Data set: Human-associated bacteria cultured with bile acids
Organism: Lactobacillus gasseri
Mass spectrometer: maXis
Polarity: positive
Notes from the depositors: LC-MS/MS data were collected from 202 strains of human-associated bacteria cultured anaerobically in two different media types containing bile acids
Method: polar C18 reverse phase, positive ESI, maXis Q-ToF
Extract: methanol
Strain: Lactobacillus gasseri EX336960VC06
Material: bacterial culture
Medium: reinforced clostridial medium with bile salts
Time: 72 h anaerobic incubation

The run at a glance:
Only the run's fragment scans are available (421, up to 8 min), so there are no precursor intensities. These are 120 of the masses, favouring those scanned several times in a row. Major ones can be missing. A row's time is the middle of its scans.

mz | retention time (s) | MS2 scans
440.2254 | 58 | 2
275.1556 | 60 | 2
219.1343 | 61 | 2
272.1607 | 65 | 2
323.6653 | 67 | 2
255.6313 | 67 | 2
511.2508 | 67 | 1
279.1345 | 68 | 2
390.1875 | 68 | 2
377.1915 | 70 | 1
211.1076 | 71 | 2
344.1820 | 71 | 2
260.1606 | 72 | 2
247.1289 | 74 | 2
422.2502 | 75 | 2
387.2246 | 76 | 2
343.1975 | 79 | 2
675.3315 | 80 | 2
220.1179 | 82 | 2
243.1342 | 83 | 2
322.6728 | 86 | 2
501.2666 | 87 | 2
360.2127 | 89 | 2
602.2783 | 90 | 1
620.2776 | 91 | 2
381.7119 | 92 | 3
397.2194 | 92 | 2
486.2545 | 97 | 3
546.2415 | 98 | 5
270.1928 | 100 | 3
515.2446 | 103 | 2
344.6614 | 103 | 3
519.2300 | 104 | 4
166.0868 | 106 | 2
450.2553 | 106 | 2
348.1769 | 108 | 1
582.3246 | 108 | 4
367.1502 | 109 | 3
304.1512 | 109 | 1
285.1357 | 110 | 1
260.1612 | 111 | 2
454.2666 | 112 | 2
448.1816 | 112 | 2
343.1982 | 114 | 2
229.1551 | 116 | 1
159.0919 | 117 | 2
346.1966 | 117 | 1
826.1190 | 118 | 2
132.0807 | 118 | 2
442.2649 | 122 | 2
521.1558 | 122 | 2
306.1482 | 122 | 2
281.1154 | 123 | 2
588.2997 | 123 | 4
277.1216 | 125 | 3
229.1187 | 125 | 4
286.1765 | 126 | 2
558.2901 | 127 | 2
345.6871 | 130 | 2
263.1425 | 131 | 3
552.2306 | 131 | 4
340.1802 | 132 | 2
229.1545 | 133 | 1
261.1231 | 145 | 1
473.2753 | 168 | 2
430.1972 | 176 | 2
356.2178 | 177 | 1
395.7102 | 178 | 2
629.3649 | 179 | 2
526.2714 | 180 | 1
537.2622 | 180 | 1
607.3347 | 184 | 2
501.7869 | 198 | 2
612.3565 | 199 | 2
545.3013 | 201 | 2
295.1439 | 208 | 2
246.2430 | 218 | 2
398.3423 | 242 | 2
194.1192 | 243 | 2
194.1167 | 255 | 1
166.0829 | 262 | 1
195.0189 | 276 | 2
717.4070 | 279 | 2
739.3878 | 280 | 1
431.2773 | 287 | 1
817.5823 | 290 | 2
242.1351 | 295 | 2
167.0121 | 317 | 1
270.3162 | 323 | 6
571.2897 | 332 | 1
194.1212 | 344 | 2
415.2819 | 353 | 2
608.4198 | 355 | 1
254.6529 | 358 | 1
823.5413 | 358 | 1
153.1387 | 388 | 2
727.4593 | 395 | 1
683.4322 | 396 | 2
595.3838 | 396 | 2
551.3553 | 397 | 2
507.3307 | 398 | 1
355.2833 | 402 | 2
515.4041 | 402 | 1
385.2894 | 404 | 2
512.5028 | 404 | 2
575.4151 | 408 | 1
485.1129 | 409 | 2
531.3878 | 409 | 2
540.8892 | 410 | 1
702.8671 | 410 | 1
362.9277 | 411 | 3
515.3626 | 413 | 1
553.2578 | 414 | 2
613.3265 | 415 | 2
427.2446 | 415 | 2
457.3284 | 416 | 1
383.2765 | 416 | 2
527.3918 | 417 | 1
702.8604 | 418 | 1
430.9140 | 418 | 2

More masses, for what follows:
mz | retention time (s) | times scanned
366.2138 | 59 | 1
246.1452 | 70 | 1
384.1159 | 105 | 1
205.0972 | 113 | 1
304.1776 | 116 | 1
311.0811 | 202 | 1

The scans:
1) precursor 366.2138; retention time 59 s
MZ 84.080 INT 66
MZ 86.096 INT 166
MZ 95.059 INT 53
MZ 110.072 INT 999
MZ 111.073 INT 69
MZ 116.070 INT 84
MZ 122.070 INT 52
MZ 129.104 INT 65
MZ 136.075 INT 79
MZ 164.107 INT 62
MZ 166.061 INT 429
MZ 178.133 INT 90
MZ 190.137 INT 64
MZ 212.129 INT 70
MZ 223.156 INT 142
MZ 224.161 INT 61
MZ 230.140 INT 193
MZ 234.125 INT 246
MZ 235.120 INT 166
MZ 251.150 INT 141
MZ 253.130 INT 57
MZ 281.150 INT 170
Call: Tentatively CCC(C)C(N)C(=O)NC(Cc1cnc[nH]1)C(=O)N1CCCC1C(=O)O or a related isomer (C17H27N5O4, [M+H]+). Estimated probability 0.52.
Peak assignments: 84.080 C5H10N+; 86.096 C5H12N+; 95.059 C5H7N2+; 110.072 C5H8N3+; 116.070 C5H10NO2+; 136.075 C8H10NO+; 164.107 C10H14NO+; 166.061 C7H8N3O2+; 212.129 C11H18NO3+ loss of C6H10N4O; 223.156 C11H19N4O+ loss of C6H9NO3; 235.120 C11H15N4O2+ loss of C6H13NO2; 251.150 C12H19N4O2+ loss of C5H9NO2; 253.130 C11H17N4O3+ loss of C6H11NO; 281.150 C14H21N2O4+ loss of C3H7N3

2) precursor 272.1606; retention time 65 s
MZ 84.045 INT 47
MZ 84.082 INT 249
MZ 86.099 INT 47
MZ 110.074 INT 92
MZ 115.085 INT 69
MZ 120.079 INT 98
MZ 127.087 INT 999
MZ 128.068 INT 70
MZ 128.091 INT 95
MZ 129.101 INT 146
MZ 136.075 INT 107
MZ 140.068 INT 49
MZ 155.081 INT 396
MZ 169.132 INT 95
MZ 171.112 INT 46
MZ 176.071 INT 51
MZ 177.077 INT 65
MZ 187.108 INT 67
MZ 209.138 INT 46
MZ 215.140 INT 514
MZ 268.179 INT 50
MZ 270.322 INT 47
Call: Tentatively Gly-Pro-Val, CC(C)C(NC(=O)C1CCCN1C(=O)CN)C(=O)O or a related isomer (C12H21N3O4, [M+H]+). Estimated probability 0.64.
Peak assignments: 84.045 C4H6NO+ loss of C8H16N2O3; 127.087 C6H11N2O+ loss of C6H11NO3; 129.101 C6H13N2O+ loss of C6H9NO3; 136.075 C8H10NO+ loss of C4H12N2O3; 155.081 C7H11N2O2+ loss of C5H11NO2; 171.112 C8H15N2O2+ loss of C4H7NO2; 176.071 C10H10NO2+; 187.108 C8H15N2O3+ loss of C4H7NO; 215.140 C10H19N2O3+ loss of C2H3NO

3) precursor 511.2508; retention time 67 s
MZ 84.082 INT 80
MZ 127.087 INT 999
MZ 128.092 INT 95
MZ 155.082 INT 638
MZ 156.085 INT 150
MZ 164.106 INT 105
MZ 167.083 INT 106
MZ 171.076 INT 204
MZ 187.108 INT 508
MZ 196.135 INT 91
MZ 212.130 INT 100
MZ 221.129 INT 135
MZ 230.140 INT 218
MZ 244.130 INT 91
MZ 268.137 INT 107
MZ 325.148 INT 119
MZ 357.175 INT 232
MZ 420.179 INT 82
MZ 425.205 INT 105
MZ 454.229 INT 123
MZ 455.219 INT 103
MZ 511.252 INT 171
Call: Tentatively CC(NC(=O)C1CCCN1C(=O)CNC(=O)C1CC(O)CN1C(=O)C1CCCN1C(=O)CN)C(=O)O or a related isomer (C22H34N6O8, [M+H]+). Estimated probability 0.67.
Peak assignments: 127.087 C6H11N2O+; 155.082 C7H11N2O2+; 164.106 C8H12N4+•; 171.076 C7H11N2O3+; 187.108 C8H15N2O3+; 212.130 C14H16N2+•; 221.129 C12H17N2O2+; 244.130 C10H18N3O4+; 357.175 C15H25N4O6+ loss of C7H10N2O2; 420.179 C20H26N3O7+ loss of C2H9N3O; 454.229 C20H32N5O7+ loss of C2H3NO; 511.252 precursor

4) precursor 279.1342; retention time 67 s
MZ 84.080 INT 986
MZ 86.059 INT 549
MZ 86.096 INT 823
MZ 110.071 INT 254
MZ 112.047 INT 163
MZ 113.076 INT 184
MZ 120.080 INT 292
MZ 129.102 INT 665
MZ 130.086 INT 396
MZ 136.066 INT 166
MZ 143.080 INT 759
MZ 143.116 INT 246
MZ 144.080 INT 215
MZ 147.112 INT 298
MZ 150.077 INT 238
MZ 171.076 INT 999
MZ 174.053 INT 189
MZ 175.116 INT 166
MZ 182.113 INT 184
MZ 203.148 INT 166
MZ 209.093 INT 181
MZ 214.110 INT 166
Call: [M+H]+ of C14H18N2O4; probably tyrosyl-proline, NC(Cc1ccc(O)cc1)C(=O)N1CCCC1C(=O)O or a near isomer. Estimated probability 0.81. Likely class: Carboxylic acids and derivatives. A better scan would help confirm this.
Peak assignments: 84.080 C5H10N+ loss of C9H9NO4; 86.059 C4H8NO+ loss of C10H11NO3; 86.096 C5H12N+ loss of C9H7NO4; 120.080 C8H10N+ loss of C6H9NO4; 129.102 C6H13N2O+ loss of C8H6O3; 130.086 C6H12NO2+ loss of C8H7NO2; 147.112 C6H15N2O2+ loss of C8H4O2; 150.077 C5H12NO4+ loss of C9H7N; 171.076 C7H11N2O3+ loss of C7H8O; 209.093 C10H13N2O3+ loss of C4H6O; 214.110 C13H14N2O+•

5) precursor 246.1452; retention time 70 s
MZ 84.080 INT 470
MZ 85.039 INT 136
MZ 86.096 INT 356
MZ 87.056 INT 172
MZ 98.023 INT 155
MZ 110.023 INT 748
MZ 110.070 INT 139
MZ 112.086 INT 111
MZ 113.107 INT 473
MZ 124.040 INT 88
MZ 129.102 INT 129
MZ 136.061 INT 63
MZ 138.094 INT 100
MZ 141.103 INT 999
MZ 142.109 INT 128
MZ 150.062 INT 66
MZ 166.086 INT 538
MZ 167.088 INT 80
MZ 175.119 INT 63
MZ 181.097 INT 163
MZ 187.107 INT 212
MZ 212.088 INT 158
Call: Tentatively Asn-Leu, CC(C)CC(NC(=O)C(N)CC(N)=O)C(=O)O or a related isomer (C10H19N3O4, [M+H]+). Estimated probability 0.62. Likely class: Carboxylic acids and derivatives.
Peak assignments: 84.080 C5H10N+ loss of C5H10N2O4; 86.096 C5H12N+ loss of C5H8N2O4; 98.023 C4H4NO2+ loss of C6H16N2O2; 110.023 C5H4NO2+; 110.070 C5H8N3+ loss of C5H12O4; 113.107 C6H13N2+ loss of C4H7NO4; 124.040 C6H6NO2+; 129.102 C6H13N2O+ loss of C4H7NO3; 136.061 C4H10NO4+ loss of C6H10N2; 141.103 C7H13N2O+ loss of C3H7NO3; 166.086 C9H12NO2+; 181.097 C9H13N2O2+; 187.107 C8H15N2O3+ loss of C2H5NO

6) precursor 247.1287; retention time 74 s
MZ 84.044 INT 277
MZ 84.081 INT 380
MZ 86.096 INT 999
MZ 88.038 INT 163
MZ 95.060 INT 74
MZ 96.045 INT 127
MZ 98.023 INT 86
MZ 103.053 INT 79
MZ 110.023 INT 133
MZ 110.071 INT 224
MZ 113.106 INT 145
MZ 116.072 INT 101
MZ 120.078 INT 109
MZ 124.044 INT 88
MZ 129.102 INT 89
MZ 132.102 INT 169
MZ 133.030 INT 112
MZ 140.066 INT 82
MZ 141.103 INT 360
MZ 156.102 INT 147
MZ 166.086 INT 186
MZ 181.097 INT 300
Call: [M+H]+ of C10H18N2O5; probably aspartylleucine, CC(C)CC(NC(=O)C(N)CC(=O)O)C(=O)O or a near isomer. Estimated probability 0.77. Likely class: Carboxylic acids and derivatives.
Peak assignments: 84.044 C4H6NO+ loss of C6H13NO4; 84.081 C5H10N+ loss of C5H9NO5; 86.096 C5H12N+ loss of C5H7NO5; 88.038 C3H6NO2+ loss of C7H13NO3; 95.060 C5H7N2+ loss of C5H12O5; 96.045 C5H6NO+ loss of C5H13NO4; 98.023 C4H4NO2+ loss of C6H15NO3; 110.023 C5H4NO2+; 129.102 C6H13N2O+ loss of C4H6O4; 132.102 C6H14NO2+ loss of C4H5NO3; 141.103 C7H13N2O+ loss of C3H6O4; 156.102 C8H14NO2+ loss of C2H5NO3; 166.086 C9H12NO2+; 181.097 C9H13N2O2+
Ranked candidates for C10H18N2O5 [M+H]+: 36% aspartylleucine, CC(C)CC(NC(=O)C(N)CC(=O)O)C(=O)O; 4% Asp-Ile, CCC(C)C(NC(=O)C(N)CC(=O)O)C(=O)O; 60% something else

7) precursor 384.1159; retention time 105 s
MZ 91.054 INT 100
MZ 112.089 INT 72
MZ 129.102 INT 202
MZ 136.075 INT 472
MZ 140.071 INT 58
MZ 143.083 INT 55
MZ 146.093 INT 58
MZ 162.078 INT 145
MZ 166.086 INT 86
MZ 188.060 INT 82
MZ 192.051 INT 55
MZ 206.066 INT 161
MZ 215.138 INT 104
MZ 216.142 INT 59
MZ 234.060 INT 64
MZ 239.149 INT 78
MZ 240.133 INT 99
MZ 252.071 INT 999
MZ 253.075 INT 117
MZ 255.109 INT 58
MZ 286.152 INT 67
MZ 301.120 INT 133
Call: [M+H]+ of C14H17N5O8; best candidate, uncertain: S-N6-succinyladenosine, O=C(O)CC(Nc1ncnc2c1ncn2C1OC(CO)C(O)C1O)C(=O)O. Estimated probability 0.66.
Peak assignments: 91.054 C7H7+; 129.102 C6H13N2O+; 136.075 C8H10NO+; 140.071 C7H10NO2+; 146.093 C5H12N3O2+; 162.078 C7H8N5+; 166.086 C9H12NO2+; 206.066 C7H12NO6+ loss of C7H6N4O2; 234.060 C8H12NO7+ loss of C6H6N4O; 255.109 C10H15N4O4+ loss of C4H3NO4
Ranked candidates for C14H17N5O8 [M+H]+: 66% S-N6-succinyladenosine, O=C(O)CC(Nc1ncnc2c1ncn2C1OC(CO)C(O)C1O)C(=O)O; 34% something else

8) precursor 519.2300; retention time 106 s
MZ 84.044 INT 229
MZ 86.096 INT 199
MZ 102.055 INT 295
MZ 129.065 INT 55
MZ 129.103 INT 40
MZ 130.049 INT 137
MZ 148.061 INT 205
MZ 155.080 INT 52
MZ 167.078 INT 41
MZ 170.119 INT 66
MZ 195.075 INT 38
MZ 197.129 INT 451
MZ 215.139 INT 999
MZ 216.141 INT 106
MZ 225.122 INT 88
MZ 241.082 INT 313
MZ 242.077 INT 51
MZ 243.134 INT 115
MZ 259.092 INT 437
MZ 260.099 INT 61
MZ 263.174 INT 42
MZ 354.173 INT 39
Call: Ion C21H35N4O11+, likely [M+H]+ of C21H34N4O11; structure open. Estimated probability 0.97. Likely class: Polypeptides.
Peak assignments: 84.044 C4H6NO+; 86.096 C5H12N+; 102.055 C4H8NO2+; 129.065 C5H9N2O2+; 129.103 C6H13N2O+; 130.049 C5H8NO3+; 148.061 C5H10NO4+; 197.129 C10H17N2O2+; 215.139 C10H19N2O3+; 241.082 C10H13N2O5+; 242.077 C9H12N3O5+; 243.134 C11H19N2O4+; 259.092 C10H15N2O6+; 260.099 C7H18NO9+; 263.174 C15H23N2O2+
Ranked candidates for C21H34N4O11 [M+H]+: 15% CC(C)CC(NC(=O)C(N)CCC(=O)O)C(=O)NC(CCC(=O)O)C(=O)NC(CCC(=O)O)C(=O)O (in silico); 85% something else

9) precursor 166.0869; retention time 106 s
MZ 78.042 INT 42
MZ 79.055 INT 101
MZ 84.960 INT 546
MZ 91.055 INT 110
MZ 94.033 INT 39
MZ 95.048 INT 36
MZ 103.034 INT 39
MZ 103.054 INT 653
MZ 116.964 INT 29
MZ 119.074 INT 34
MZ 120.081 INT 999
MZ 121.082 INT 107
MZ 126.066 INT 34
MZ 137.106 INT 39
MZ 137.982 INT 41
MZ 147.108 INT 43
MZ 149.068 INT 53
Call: Likely Phenylalanine, NC(Cc1ccccc1)C(=O)O (C9H11NO2, [M+H]+). A better scan would help confirm this. Estimated probability 0.78.
Peak assignments: 79.055 C6H7+ loss of C3H5NO2; 91.055 C7H7+ benzyl/tropylium; 103.054 C8H7+ loss of CH5NO2; 120.081 C8H10N+ phenylalanine immonium
Ranked candidates for C9H11NO2 [M+H]+: 78% Phenylalanine, NC(Cc1ccccc1)C(=O)O; 22% something else

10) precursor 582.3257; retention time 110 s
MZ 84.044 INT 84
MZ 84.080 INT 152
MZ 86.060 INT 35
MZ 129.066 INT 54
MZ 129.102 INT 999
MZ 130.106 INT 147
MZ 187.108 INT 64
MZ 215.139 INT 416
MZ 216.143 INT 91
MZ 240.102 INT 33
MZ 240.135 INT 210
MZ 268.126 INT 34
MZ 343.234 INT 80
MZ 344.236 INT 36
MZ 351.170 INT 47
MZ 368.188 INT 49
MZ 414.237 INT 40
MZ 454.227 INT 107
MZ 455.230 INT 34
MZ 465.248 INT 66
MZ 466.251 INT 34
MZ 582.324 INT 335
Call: Ion C26H44N7O8+, likely [M+H]+ of C26H43N7O8; structure open. Estimated probability 0.95. Likely class: Polypeptides.
Peak assignments: 84.044 C4H6NO+; 84.080 C5H10N+; 129.066 C5H9N2O2+; 129.102 C6H13N2O+; 187.108 C8H15N2O3+; 215.139 C10H19N2O3+; 240.135 C11H18N3O3+; 343.234 C16H31N4O4+; 368.188 C11H26N7O7+; 454.227 C20H32N5O7+ loss of C6H12N2O; 582.324 precursor

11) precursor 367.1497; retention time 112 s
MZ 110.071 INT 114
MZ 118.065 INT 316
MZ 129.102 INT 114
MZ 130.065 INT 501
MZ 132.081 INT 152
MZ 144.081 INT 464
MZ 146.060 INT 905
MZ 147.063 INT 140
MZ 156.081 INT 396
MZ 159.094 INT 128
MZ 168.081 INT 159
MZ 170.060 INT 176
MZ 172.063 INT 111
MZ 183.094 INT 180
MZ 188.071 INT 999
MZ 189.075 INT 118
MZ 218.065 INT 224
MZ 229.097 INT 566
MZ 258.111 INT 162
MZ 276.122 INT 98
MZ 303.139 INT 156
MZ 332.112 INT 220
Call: [M+H]+ of C17H22N2O7. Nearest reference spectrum 1-beta-D-Glucopyranosyl-L-tryptophan, c1ccc2c(c1)c(CC(N)C(=O)O)cn2C1OC(CO)C(O)C(O)C1O; the fit is partial, so an isomer is as likely. Class: Nucleoside and nucleotide analogues.
Peak assignments: 118.065 C8H8N+; 130.065 C9H8N+; 132.081 C9H10N+; 144.081 C10H10N+; 146.060 C9H8NO+; 156.081 C11H10N+; 168.081 C12H10N+ loss of C5H13NO7; 170.060 C11H8NO+ loss of C6H15NO6; 172.063 C10H8N2O+•; 188.071 C11H10NO2+ loss of C6H13NO5; 218.065 C8H12NO6+ loss of C9H11NO; 229.097 C13H13N2O2+ loss of C4H10O5; 258.111 C15H16NO3+ loss of C2H7NO4; 276.122 C15H18NO4+ loss of C2H5NO3; 332.112 C17H18NO6+ loss of H2O + NH3

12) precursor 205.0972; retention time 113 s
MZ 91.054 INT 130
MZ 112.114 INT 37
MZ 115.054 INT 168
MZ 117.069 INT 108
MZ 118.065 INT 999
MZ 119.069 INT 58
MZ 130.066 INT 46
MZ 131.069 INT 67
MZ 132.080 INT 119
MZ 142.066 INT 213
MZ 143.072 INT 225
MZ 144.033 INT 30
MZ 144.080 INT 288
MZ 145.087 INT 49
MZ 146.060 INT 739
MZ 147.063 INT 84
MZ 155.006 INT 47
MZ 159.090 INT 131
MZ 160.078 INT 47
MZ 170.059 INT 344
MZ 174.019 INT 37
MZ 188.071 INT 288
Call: Neutral formula C11H12N2O2 ([M+H]+); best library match Tryptophan, SMILES NC(Cc1c[nH]c2ccccc12)C(=O)O. Class: Organoheterocyclic compounds > Indoles and derivatives.
Peak assignments: 91.054 C7H7+ loss of C4H6N2O2; 115.054 C9H7+ loss of C2H6N2O2; 118.065 C8H8N+ loss of C3H5NO2; 130.066 C9H8N+ indolylmethyl (quinolinium); 142.066 C10H8N+ loss of CH5NO2; 144.080 C10H10N+ loss of CH3NO2; 146.060 C9H8NO+ loss of C2H5NO; 188.071 C11H10NO2+ loss of NH3

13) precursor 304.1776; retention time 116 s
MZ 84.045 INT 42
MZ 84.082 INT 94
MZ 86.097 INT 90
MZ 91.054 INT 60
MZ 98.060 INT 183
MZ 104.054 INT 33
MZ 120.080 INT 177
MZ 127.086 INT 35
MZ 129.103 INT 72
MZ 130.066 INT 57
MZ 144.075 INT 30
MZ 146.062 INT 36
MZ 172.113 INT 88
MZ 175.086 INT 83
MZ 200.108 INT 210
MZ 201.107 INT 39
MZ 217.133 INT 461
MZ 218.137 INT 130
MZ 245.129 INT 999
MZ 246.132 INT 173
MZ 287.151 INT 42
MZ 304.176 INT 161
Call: [M+H]+ of C15H21N5O2; probably N=C(N)NCCCC1NC(=O)C(Cc2ccccc2)NC1=O or a near isomer. Estimated probability 0.73. Likely class: Carboxylic acids and derivatives.
Peak assignments: 84.045 C4H6NO+; 84.082 C5H10N+; 86.097 C5H12N+; 91.054 C7H7+; 98.060 C5H8NO+; 120.080 C8H10N+ loss of C7H12N4O2; 129.103 C6H13N2O+ loss of C9H9N3O; 130.066 C9H8N+ loss of C6H14N4O2; 200.108 C13H14NO+ loss of C2H8N4O; 217.133 C13H17N2O+ loss of C2H5N3O; 245.129 C14H17N2O2+ loss of CH5N3; 287.151 C15H19N4O2+ loss of NH3; 304.176 precursor

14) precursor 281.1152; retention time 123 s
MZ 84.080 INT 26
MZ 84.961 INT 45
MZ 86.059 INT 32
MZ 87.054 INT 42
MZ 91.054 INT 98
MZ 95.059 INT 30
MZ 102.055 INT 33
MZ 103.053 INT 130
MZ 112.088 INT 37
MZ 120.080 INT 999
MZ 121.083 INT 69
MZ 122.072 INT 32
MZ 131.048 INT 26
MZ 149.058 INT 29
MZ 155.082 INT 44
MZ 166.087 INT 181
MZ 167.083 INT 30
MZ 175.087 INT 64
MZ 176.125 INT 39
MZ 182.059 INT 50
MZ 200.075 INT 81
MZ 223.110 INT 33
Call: [M+H]+ of C13H16N2O5; probably Asp-Phe, NC(CC(=O)O)C(=O)NC(Cc1ccccc1)C(=O)O or a near isomer. A better scan would help confirm this. Estimated probability 0.78.
Peak assignments: 87.054 C3H7N2O+ loss of C10H10O4; 91.054 C7H7+ loss of C6H10N2O5; 103.053 C8H7+ loss of C5H10N2O5; 120.080 C8H10N+ loss of C5H7NO5; 155.082 C7H11N2O2+ loss of C6H6O3; 166.087 C9H12NO2+ loss of C4H5NO3; 175.087 C10H11N2O+ loss of C3H6O4; 182.059 C12H8NO+
Ranked candidates for C13H16N2O5 [M+H]+: 45% Asp-Phe, NC(CC(=O)O)C(=O)NC(Cc1ccccc1)C(=O)O; 13% H-phe-asp-oh, NC(Cc1ccccc1)C(=O)NC(CC(=O)O)C(=O)O; 42% something else

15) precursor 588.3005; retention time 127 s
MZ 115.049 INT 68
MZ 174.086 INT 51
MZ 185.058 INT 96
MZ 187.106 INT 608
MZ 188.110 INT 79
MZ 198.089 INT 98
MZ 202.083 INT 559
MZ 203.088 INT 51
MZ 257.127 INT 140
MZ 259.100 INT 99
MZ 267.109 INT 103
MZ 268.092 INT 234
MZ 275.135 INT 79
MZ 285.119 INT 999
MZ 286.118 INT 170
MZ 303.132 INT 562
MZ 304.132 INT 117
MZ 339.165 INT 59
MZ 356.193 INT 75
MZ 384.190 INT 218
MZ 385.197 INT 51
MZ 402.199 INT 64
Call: Ion C24H42N7O10+, likely [M+H]+ of C24H41N7O10; structure open. Estimated probability 0.95. Likely class: Carboxylic acids and derivatives.
Peak assignments: 185.058 C8H5N6+; 268.092 C11H14N3O5+; 275.135 C10H19N4O5+; 286.118 C15H16N3O3+; 385.197 C18H29N2O7+; 402.199 C16H28N5O7+ loss of C8H14N2O3

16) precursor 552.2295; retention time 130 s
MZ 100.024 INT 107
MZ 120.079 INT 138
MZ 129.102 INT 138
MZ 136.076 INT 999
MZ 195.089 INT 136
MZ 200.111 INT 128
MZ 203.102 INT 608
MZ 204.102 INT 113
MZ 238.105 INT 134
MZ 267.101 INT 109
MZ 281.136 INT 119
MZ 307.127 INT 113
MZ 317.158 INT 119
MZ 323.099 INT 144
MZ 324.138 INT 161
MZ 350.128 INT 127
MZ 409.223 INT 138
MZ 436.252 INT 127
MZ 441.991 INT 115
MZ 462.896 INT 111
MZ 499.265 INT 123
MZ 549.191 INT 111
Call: Ion C24H34N5O10+, likely [M+H]+ of C24H33N5O10; structure open. Estimated probability 0.90. Likely class: Polypeptides. A better scan would help confirm this.
Peak assignments: 129.102 C6H13N2O+; 136.076 C8H10NO+; 195.089 C8H11N4O2+; 203.102 C8H15N2O4+; 204.102 C12H14NO2+; 267.101 C17H15O3+; 281.136 C10H21N2O7+
Ranked candidates for C24H33N5O10 [M+H]+: 44% CC(NC(=O)C(N)CC(=O)O)C(=O)NC(Cc1ccc(O)cc1)C(=O)N1CCCC1C(=O)NC(CO)C(=O)O; 56% something else

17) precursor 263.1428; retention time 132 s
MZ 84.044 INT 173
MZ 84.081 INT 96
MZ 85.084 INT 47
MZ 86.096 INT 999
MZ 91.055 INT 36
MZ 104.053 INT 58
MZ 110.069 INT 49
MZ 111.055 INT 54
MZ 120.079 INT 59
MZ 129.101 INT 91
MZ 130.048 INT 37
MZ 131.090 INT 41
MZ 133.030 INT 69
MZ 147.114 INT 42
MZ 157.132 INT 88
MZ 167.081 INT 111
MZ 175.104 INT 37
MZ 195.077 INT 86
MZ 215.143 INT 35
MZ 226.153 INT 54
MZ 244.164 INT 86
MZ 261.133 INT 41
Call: Ion C11H23N2O3S+, likely [M+H]+ of C11H22N2O3S; structure open. Estimated probability 0.95. Likely class: Carboxylic acids and derivatives.
Peak assignments: 84.044 C4H6NO+ loss of C7H17NO2S; 84.081 C5H10N+ loss of C6H13NO3S; 86.096 C5H12N+ loss of C6H11NO3S; 104.053 C4H10NS+ loss of C7H13NO3; 111.055 C5H7N2O+; 131.090 C7H15S+ loss of C4H8N2O3; 167.081 C8H11N2O2+
Ranked candidates for C11H22N2O3S [M+H]+: 17% Leu-met, CSCCC(NC(=O)C(N)CC(C)C)C(=O)O; 6% H-Ile-Met-OH, CCC(C)C(N)C(=O)NC(CCSC)C(=O)O; 77% something else

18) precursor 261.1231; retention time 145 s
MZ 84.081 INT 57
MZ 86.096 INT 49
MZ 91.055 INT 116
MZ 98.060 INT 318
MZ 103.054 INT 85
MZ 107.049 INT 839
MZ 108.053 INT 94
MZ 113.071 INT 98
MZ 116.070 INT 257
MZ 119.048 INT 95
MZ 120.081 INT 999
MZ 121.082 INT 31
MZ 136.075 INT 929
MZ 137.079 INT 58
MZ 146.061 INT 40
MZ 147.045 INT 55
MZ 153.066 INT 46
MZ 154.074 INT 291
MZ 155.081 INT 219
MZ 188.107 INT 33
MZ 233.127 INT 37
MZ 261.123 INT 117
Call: [M+H]+ of C14H16N2O3; probably cyclo(tyrosyl-prolyl), O=C1NC(Cc2ccc(O)cc2)C(=O)N2CCCC12 or a near isomer. Estimated probability 0.86. Likely class: Carboxylic acids and derivatives.
Peak assignments: 84.081 C5H10N+ loss of C9H7NO3; 86.096 C5H12N+ loss of C9H5NO3; 98.060 C5H8NO+ loss of C9H9NO2; 103.054 C8H7+ loss of C6H10N2O3; 107.049 C7H7O+ loss of C7H10N2O2; 113.071 C5H9N2O+ loss of C9H8O2; 116.070 C5H10NO2+ loss of C9H7NO; 119.048 C8H7O+ loss of C6H10N2O2; 120.081 C8H10N+ loss of C6H7NO3; 136.075 C8H10NO+ loss of C6H7NO2; 153.066 C7H9N2O2+ loss of C7H8O; 154.074 C7H10N2O2+•; 155.081 C7H11N2O2+ loss of C7H6O; 261.123 precursor

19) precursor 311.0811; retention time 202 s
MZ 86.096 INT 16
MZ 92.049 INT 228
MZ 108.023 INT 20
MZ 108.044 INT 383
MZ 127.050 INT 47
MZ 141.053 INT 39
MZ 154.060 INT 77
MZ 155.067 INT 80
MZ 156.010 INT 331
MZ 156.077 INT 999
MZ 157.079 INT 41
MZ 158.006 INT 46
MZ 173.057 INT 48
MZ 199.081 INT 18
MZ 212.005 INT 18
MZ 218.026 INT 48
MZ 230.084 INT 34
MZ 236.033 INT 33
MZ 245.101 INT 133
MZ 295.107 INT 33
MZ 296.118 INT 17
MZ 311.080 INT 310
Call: Likely Sulfadimethoxine, COc1cc(NS(=O)(=O)c2ccc(N)cc2)nc(OC)n1 (C12H14N4O4S, [M+H]+). Estimated probability 0.78. Likely class: Benzene and substituted derivatives.
Peak assignments: 92.049 C6H6N+; 108.044 C6H6NO+; 127.050 C5H7N2O2+ loss of C7H8N2O2S; 154.060 C6H8N3O2+ loss of C6H7NO2S; 156.010 C4H4N4OS+•; 156.077 C6H10N3O2+ loss of C6H5NO2S; 218.026 C11H8NO2S+ loss of CH7N3O2; 311.080 precursor
Ranked candidates for C12H14N4O4S [M+H]+: 78% Sulfadimethoxine, COc1cc(NS(=O)(=O)c2ccc(N)cc2)nc(OC)n1; 9% sulphamoprine, COc1cc(OC)nc(NS(=O)(=O)c2ccc(N)cc2)n1; 5% Sulfadoxine, COc1ncnc(NS(=O)(=O)c2ccc(N)cc2)c1OC; 8% something else

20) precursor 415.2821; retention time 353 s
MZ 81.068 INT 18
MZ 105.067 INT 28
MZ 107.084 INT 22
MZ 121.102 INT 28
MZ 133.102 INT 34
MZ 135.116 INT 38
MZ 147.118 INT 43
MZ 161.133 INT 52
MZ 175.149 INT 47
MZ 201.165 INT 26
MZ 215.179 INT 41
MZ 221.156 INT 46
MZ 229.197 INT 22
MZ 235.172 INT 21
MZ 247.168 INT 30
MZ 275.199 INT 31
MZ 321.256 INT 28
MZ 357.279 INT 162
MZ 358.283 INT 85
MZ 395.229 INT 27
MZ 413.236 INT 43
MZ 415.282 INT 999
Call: C24H40O4, [M+Na]+: Deoxycholic acid or an isomer (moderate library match). CC(CCC(=O)O)C1CCC2C3CCC4CC(O)CCC4(C)C3CC(O)C12C Could also be Hyodeoxycholic acid (CC(CCC(=O)O)C1CCC2C3CC(O)C4CC(O)CCC4(C)C3CCC12C). Compound class: Lipids and lipid-like molecules > Steroids and steroid derivatives.
Peak assignments: 121.102 C9H13+; 133.102 C10H13+; 135.116 C10H15+; 147.118 C11H15+; 161.133 C12H17+; 175.149 C13H19+; 201.165 C15H21+; 215.179 C16H23+; 275.199 C16H28NaO2+ loss of C8H12O2; 357.279 C24H37O2+; 415.282 precursor

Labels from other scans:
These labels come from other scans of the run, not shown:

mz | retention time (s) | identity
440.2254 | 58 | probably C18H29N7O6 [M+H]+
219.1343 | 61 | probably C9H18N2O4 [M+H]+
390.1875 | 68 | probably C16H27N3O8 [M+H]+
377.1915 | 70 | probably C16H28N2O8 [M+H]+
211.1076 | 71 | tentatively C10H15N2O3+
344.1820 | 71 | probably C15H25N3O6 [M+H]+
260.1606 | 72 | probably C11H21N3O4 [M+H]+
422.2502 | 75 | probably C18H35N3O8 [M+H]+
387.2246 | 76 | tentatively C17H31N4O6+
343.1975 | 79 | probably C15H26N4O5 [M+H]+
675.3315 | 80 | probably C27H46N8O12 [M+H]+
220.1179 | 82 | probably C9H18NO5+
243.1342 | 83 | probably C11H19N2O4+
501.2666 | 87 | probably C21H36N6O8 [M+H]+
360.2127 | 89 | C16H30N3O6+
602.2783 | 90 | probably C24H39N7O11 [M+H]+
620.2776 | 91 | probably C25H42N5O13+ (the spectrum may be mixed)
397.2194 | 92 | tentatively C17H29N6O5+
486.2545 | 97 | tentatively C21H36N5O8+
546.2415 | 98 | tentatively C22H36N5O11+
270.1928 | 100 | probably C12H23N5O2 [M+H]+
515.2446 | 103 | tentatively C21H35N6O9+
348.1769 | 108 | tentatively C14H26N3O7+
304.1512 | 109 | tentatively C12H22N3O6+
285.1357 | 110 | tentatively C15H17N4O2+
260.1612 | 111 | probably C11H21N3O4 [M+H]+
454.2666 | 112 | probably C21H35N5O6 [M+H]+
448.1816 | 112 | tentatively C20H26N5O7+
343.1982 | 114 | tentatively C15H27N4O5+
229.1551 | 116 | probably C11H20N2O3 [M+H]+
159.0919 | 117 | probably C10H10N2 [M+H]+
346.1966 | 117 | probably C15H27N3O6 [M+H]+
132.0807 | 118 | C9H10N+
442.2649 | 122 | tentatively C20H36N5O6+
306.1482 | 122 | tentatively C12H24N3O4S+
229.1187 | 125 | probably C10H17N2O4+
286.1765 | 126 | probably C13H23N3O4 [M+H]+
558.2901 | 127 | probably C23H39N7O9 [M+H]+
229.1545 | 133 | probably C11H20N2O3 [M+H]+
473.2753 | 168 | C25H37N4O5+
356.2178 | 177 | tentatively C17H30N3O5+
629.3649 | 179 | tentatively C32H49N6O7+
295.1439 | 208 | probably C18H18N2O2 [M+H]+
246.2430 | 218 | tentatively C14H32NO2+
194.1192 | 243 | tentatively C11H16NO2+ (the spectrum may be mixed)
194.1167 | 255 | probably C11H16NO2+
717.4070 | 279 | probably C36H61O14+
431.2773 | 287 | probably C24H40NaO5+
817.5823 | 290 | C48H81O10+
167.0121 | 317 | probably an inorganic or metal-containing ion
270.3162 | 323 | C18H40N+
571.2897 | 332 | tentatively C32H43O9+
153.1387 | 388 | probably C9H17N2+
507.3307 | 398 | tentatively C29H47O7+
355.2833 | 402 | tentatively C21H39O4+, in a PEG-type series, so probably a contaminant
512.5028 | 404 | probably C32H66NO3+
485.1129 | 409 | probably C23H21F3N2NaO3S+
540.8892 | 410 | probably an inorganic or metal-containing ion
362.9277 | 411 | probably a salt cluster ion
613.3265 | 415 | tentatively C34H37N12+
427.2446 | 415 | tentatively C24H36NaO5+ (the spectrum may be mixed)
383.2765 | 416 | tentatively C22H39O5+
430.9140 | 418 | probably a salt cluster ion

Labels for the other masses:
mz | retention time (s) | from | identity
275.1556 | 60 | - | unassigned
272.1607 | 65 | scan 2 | tentatively Gly-Pro-Val or an isomer, C12H21N3O4 [M+H]+
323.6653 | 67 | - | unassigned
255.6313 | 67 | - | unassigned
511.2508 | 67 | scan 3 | tentatively CC(NC(=O)C1CCCN1C(=O)CNC(=O)C1CC(O)CN1C(=O)C1CCCN1C(=O)CN)C(=O)O or an isomer, C22H34N6O8 [M+H]+
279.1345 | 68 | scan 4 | likely tyrosyl-proline or an isomer, C14H18N2O4 [M+H]+
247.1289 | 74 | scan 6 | likely aspartylleucine or an isomer, C10H18N2O5 [M+H]+
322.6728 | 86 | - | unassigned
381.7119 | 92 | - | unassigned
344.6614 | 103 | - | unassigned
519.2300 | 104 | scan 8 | probably C21H34N4O11 [M+H]+
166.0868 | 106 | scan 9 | likely Phenylalanine, C9H11NO2 [M+H]+
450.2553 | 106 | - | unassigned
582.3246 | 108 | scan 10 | probably C26H43N7O8 [M+H]+
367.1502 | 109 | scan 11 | tentatively 1-beta-D-Glucopyranosyl-L-tryptophan or an isomer, C17H22N2O7 [M+H]+
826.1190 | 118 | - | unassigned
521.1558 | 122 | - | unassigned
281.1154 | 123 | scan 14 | likely Asp-Phe or an isomer, C13H16N2O5 [M+H]+
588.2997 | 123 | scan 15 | probably C24H41N7O10 [M+H]+
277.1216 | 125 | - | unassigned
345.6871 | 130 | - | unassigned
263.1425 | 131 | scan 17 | probably C11H22N2O3S [M+H]+
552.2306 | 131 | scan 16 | probably C24H33N5O10 [M+H]+
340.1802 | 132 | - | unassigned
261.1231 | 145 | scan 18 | likely cyclo(tyrosyl-prolyl) or an isomer, C14H16N2O3 [M+H]+
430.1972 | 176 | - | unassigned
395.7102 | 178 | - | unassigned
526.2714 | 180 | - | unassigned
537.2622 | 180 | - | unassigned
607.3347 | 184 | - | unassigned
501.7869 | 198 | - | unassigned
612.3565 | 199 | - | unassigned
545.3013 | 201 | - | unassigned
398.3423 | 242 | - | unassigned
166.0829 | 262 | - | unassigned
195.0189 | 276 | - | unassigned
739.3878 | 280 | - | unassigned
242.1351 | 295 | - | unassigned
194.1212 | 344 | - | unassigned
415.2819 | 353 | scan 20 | tentatively Deoxycholic acid or an isomer, C24H40O4 [M+Na]+
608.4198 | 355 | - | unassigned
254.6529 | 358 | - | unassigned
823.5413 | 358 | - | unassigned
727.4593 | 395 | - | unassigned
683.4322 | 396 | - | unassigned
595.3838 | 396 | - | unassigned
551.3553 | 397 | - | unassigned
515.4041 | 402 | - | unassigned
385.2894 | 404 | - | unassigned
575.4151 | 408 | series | probably a PEG-type polymer or detergent, in a series with steps of C2H4O
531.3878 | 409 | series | probably a PEG-type polymer or detergent, in a series with steps of C2H4O
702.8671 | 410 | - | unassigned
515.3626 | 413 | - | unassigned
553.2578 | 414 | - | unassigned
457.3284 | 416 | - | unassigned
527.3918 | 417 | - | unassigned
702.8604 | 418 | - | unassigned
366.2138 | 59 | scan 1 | tentatively CCC(C)C(N)C(=O)NC(Cc1cnc[nH]1)C(=O)N1CCCC1C(=O)O or an isomer, C17H27N5O4 [M+H]+
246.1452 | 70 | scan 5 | tentatively Asn-Leu or an isomer, C10H19N3O4 [M+H]+
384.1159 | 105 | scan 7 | tentatively S-N6-succinyladenosine, C14H17N5O8 [M+H]+
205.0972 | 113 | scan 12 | putatively Tryptophan, C11H12N2O2 [M+H]+
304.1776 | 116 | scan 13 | likely N=C(N)NCCCC1NC(=O)C(Cc2ccccc2)NC1=O or an isomer, C15H21N5O2 [M+H]+
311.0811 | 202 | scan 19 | likely Sulfadimethoxine, C12H14N4O4S [M+H]+, often an added standard

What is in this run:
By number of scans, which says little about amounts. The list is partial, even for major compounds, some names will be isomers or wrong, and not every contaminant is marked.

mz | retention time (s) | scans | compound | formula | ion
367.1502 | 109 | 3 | tentatively 1-beta-D-Glucopyranosyl-L-tryptophan or an isomer | C17H22N2O7 | [M+H]+
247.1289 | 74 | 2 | likely aspartylleucine or an isomer | C10H18N2O5 | [M+H]+
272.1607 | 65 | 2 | tentatively Gly-Pro-Val or an isomer | C12H21N3O4 | [M+H]+
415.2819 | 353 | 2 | tentatively Deoxycholic acid or an isomer | C24H40O4 | [M+Na]+
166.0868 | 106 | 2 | likely Phenylalanine | C9H11NO2 | [M+H]+
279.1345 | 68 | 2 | likely tyrosyl-proline or an isomer | C14H18N2O4 | [M+H]+
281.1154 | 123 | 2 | likely Asp-Phe or an isomer | C13H16N2O5 | [M+H]+
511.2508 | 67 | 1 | tentatively CC(NC(=O)C1CCCN1C(=O)CNC(=O)C1CC(O)CN1C(=O)C1CCCN1C(=O)CN)C(=O)O or an isomer | C22H34N6O8 | [M+H]+
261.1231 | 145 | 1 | likely cyclo(tyrosyl-prolyl) or an isomer | C14H16N2O3 | [M+H]+
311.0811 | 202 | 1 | likely Sulfadimethoxine, often an added standard | C12H14N4O4S | [M+H]+
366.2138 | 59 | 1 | tentatively CCC(C)C(N)C(=O)NC(Cc1cnc[nH]1)C(=O)N1CCCC1C(=O)O or an isomer | C17H27N5O4 | [M+H]+
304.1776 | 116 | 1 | likely N=C(N)NCCCC1NC(=O)C(Cc2ccccc2)NC1=O or an isomer | C15H21N5O2 | [M+H]+
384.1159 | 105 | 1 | tentatively S-N6-succinyladenosine | C14H17N5O8 | [M+H]+
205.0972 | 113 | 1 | putatively Tryptophan | C11H12N2O2 | [M+H]+
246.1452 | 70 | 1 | tentatively Asn-Leu or an isomer | C10H19N3O4 | [M+H]+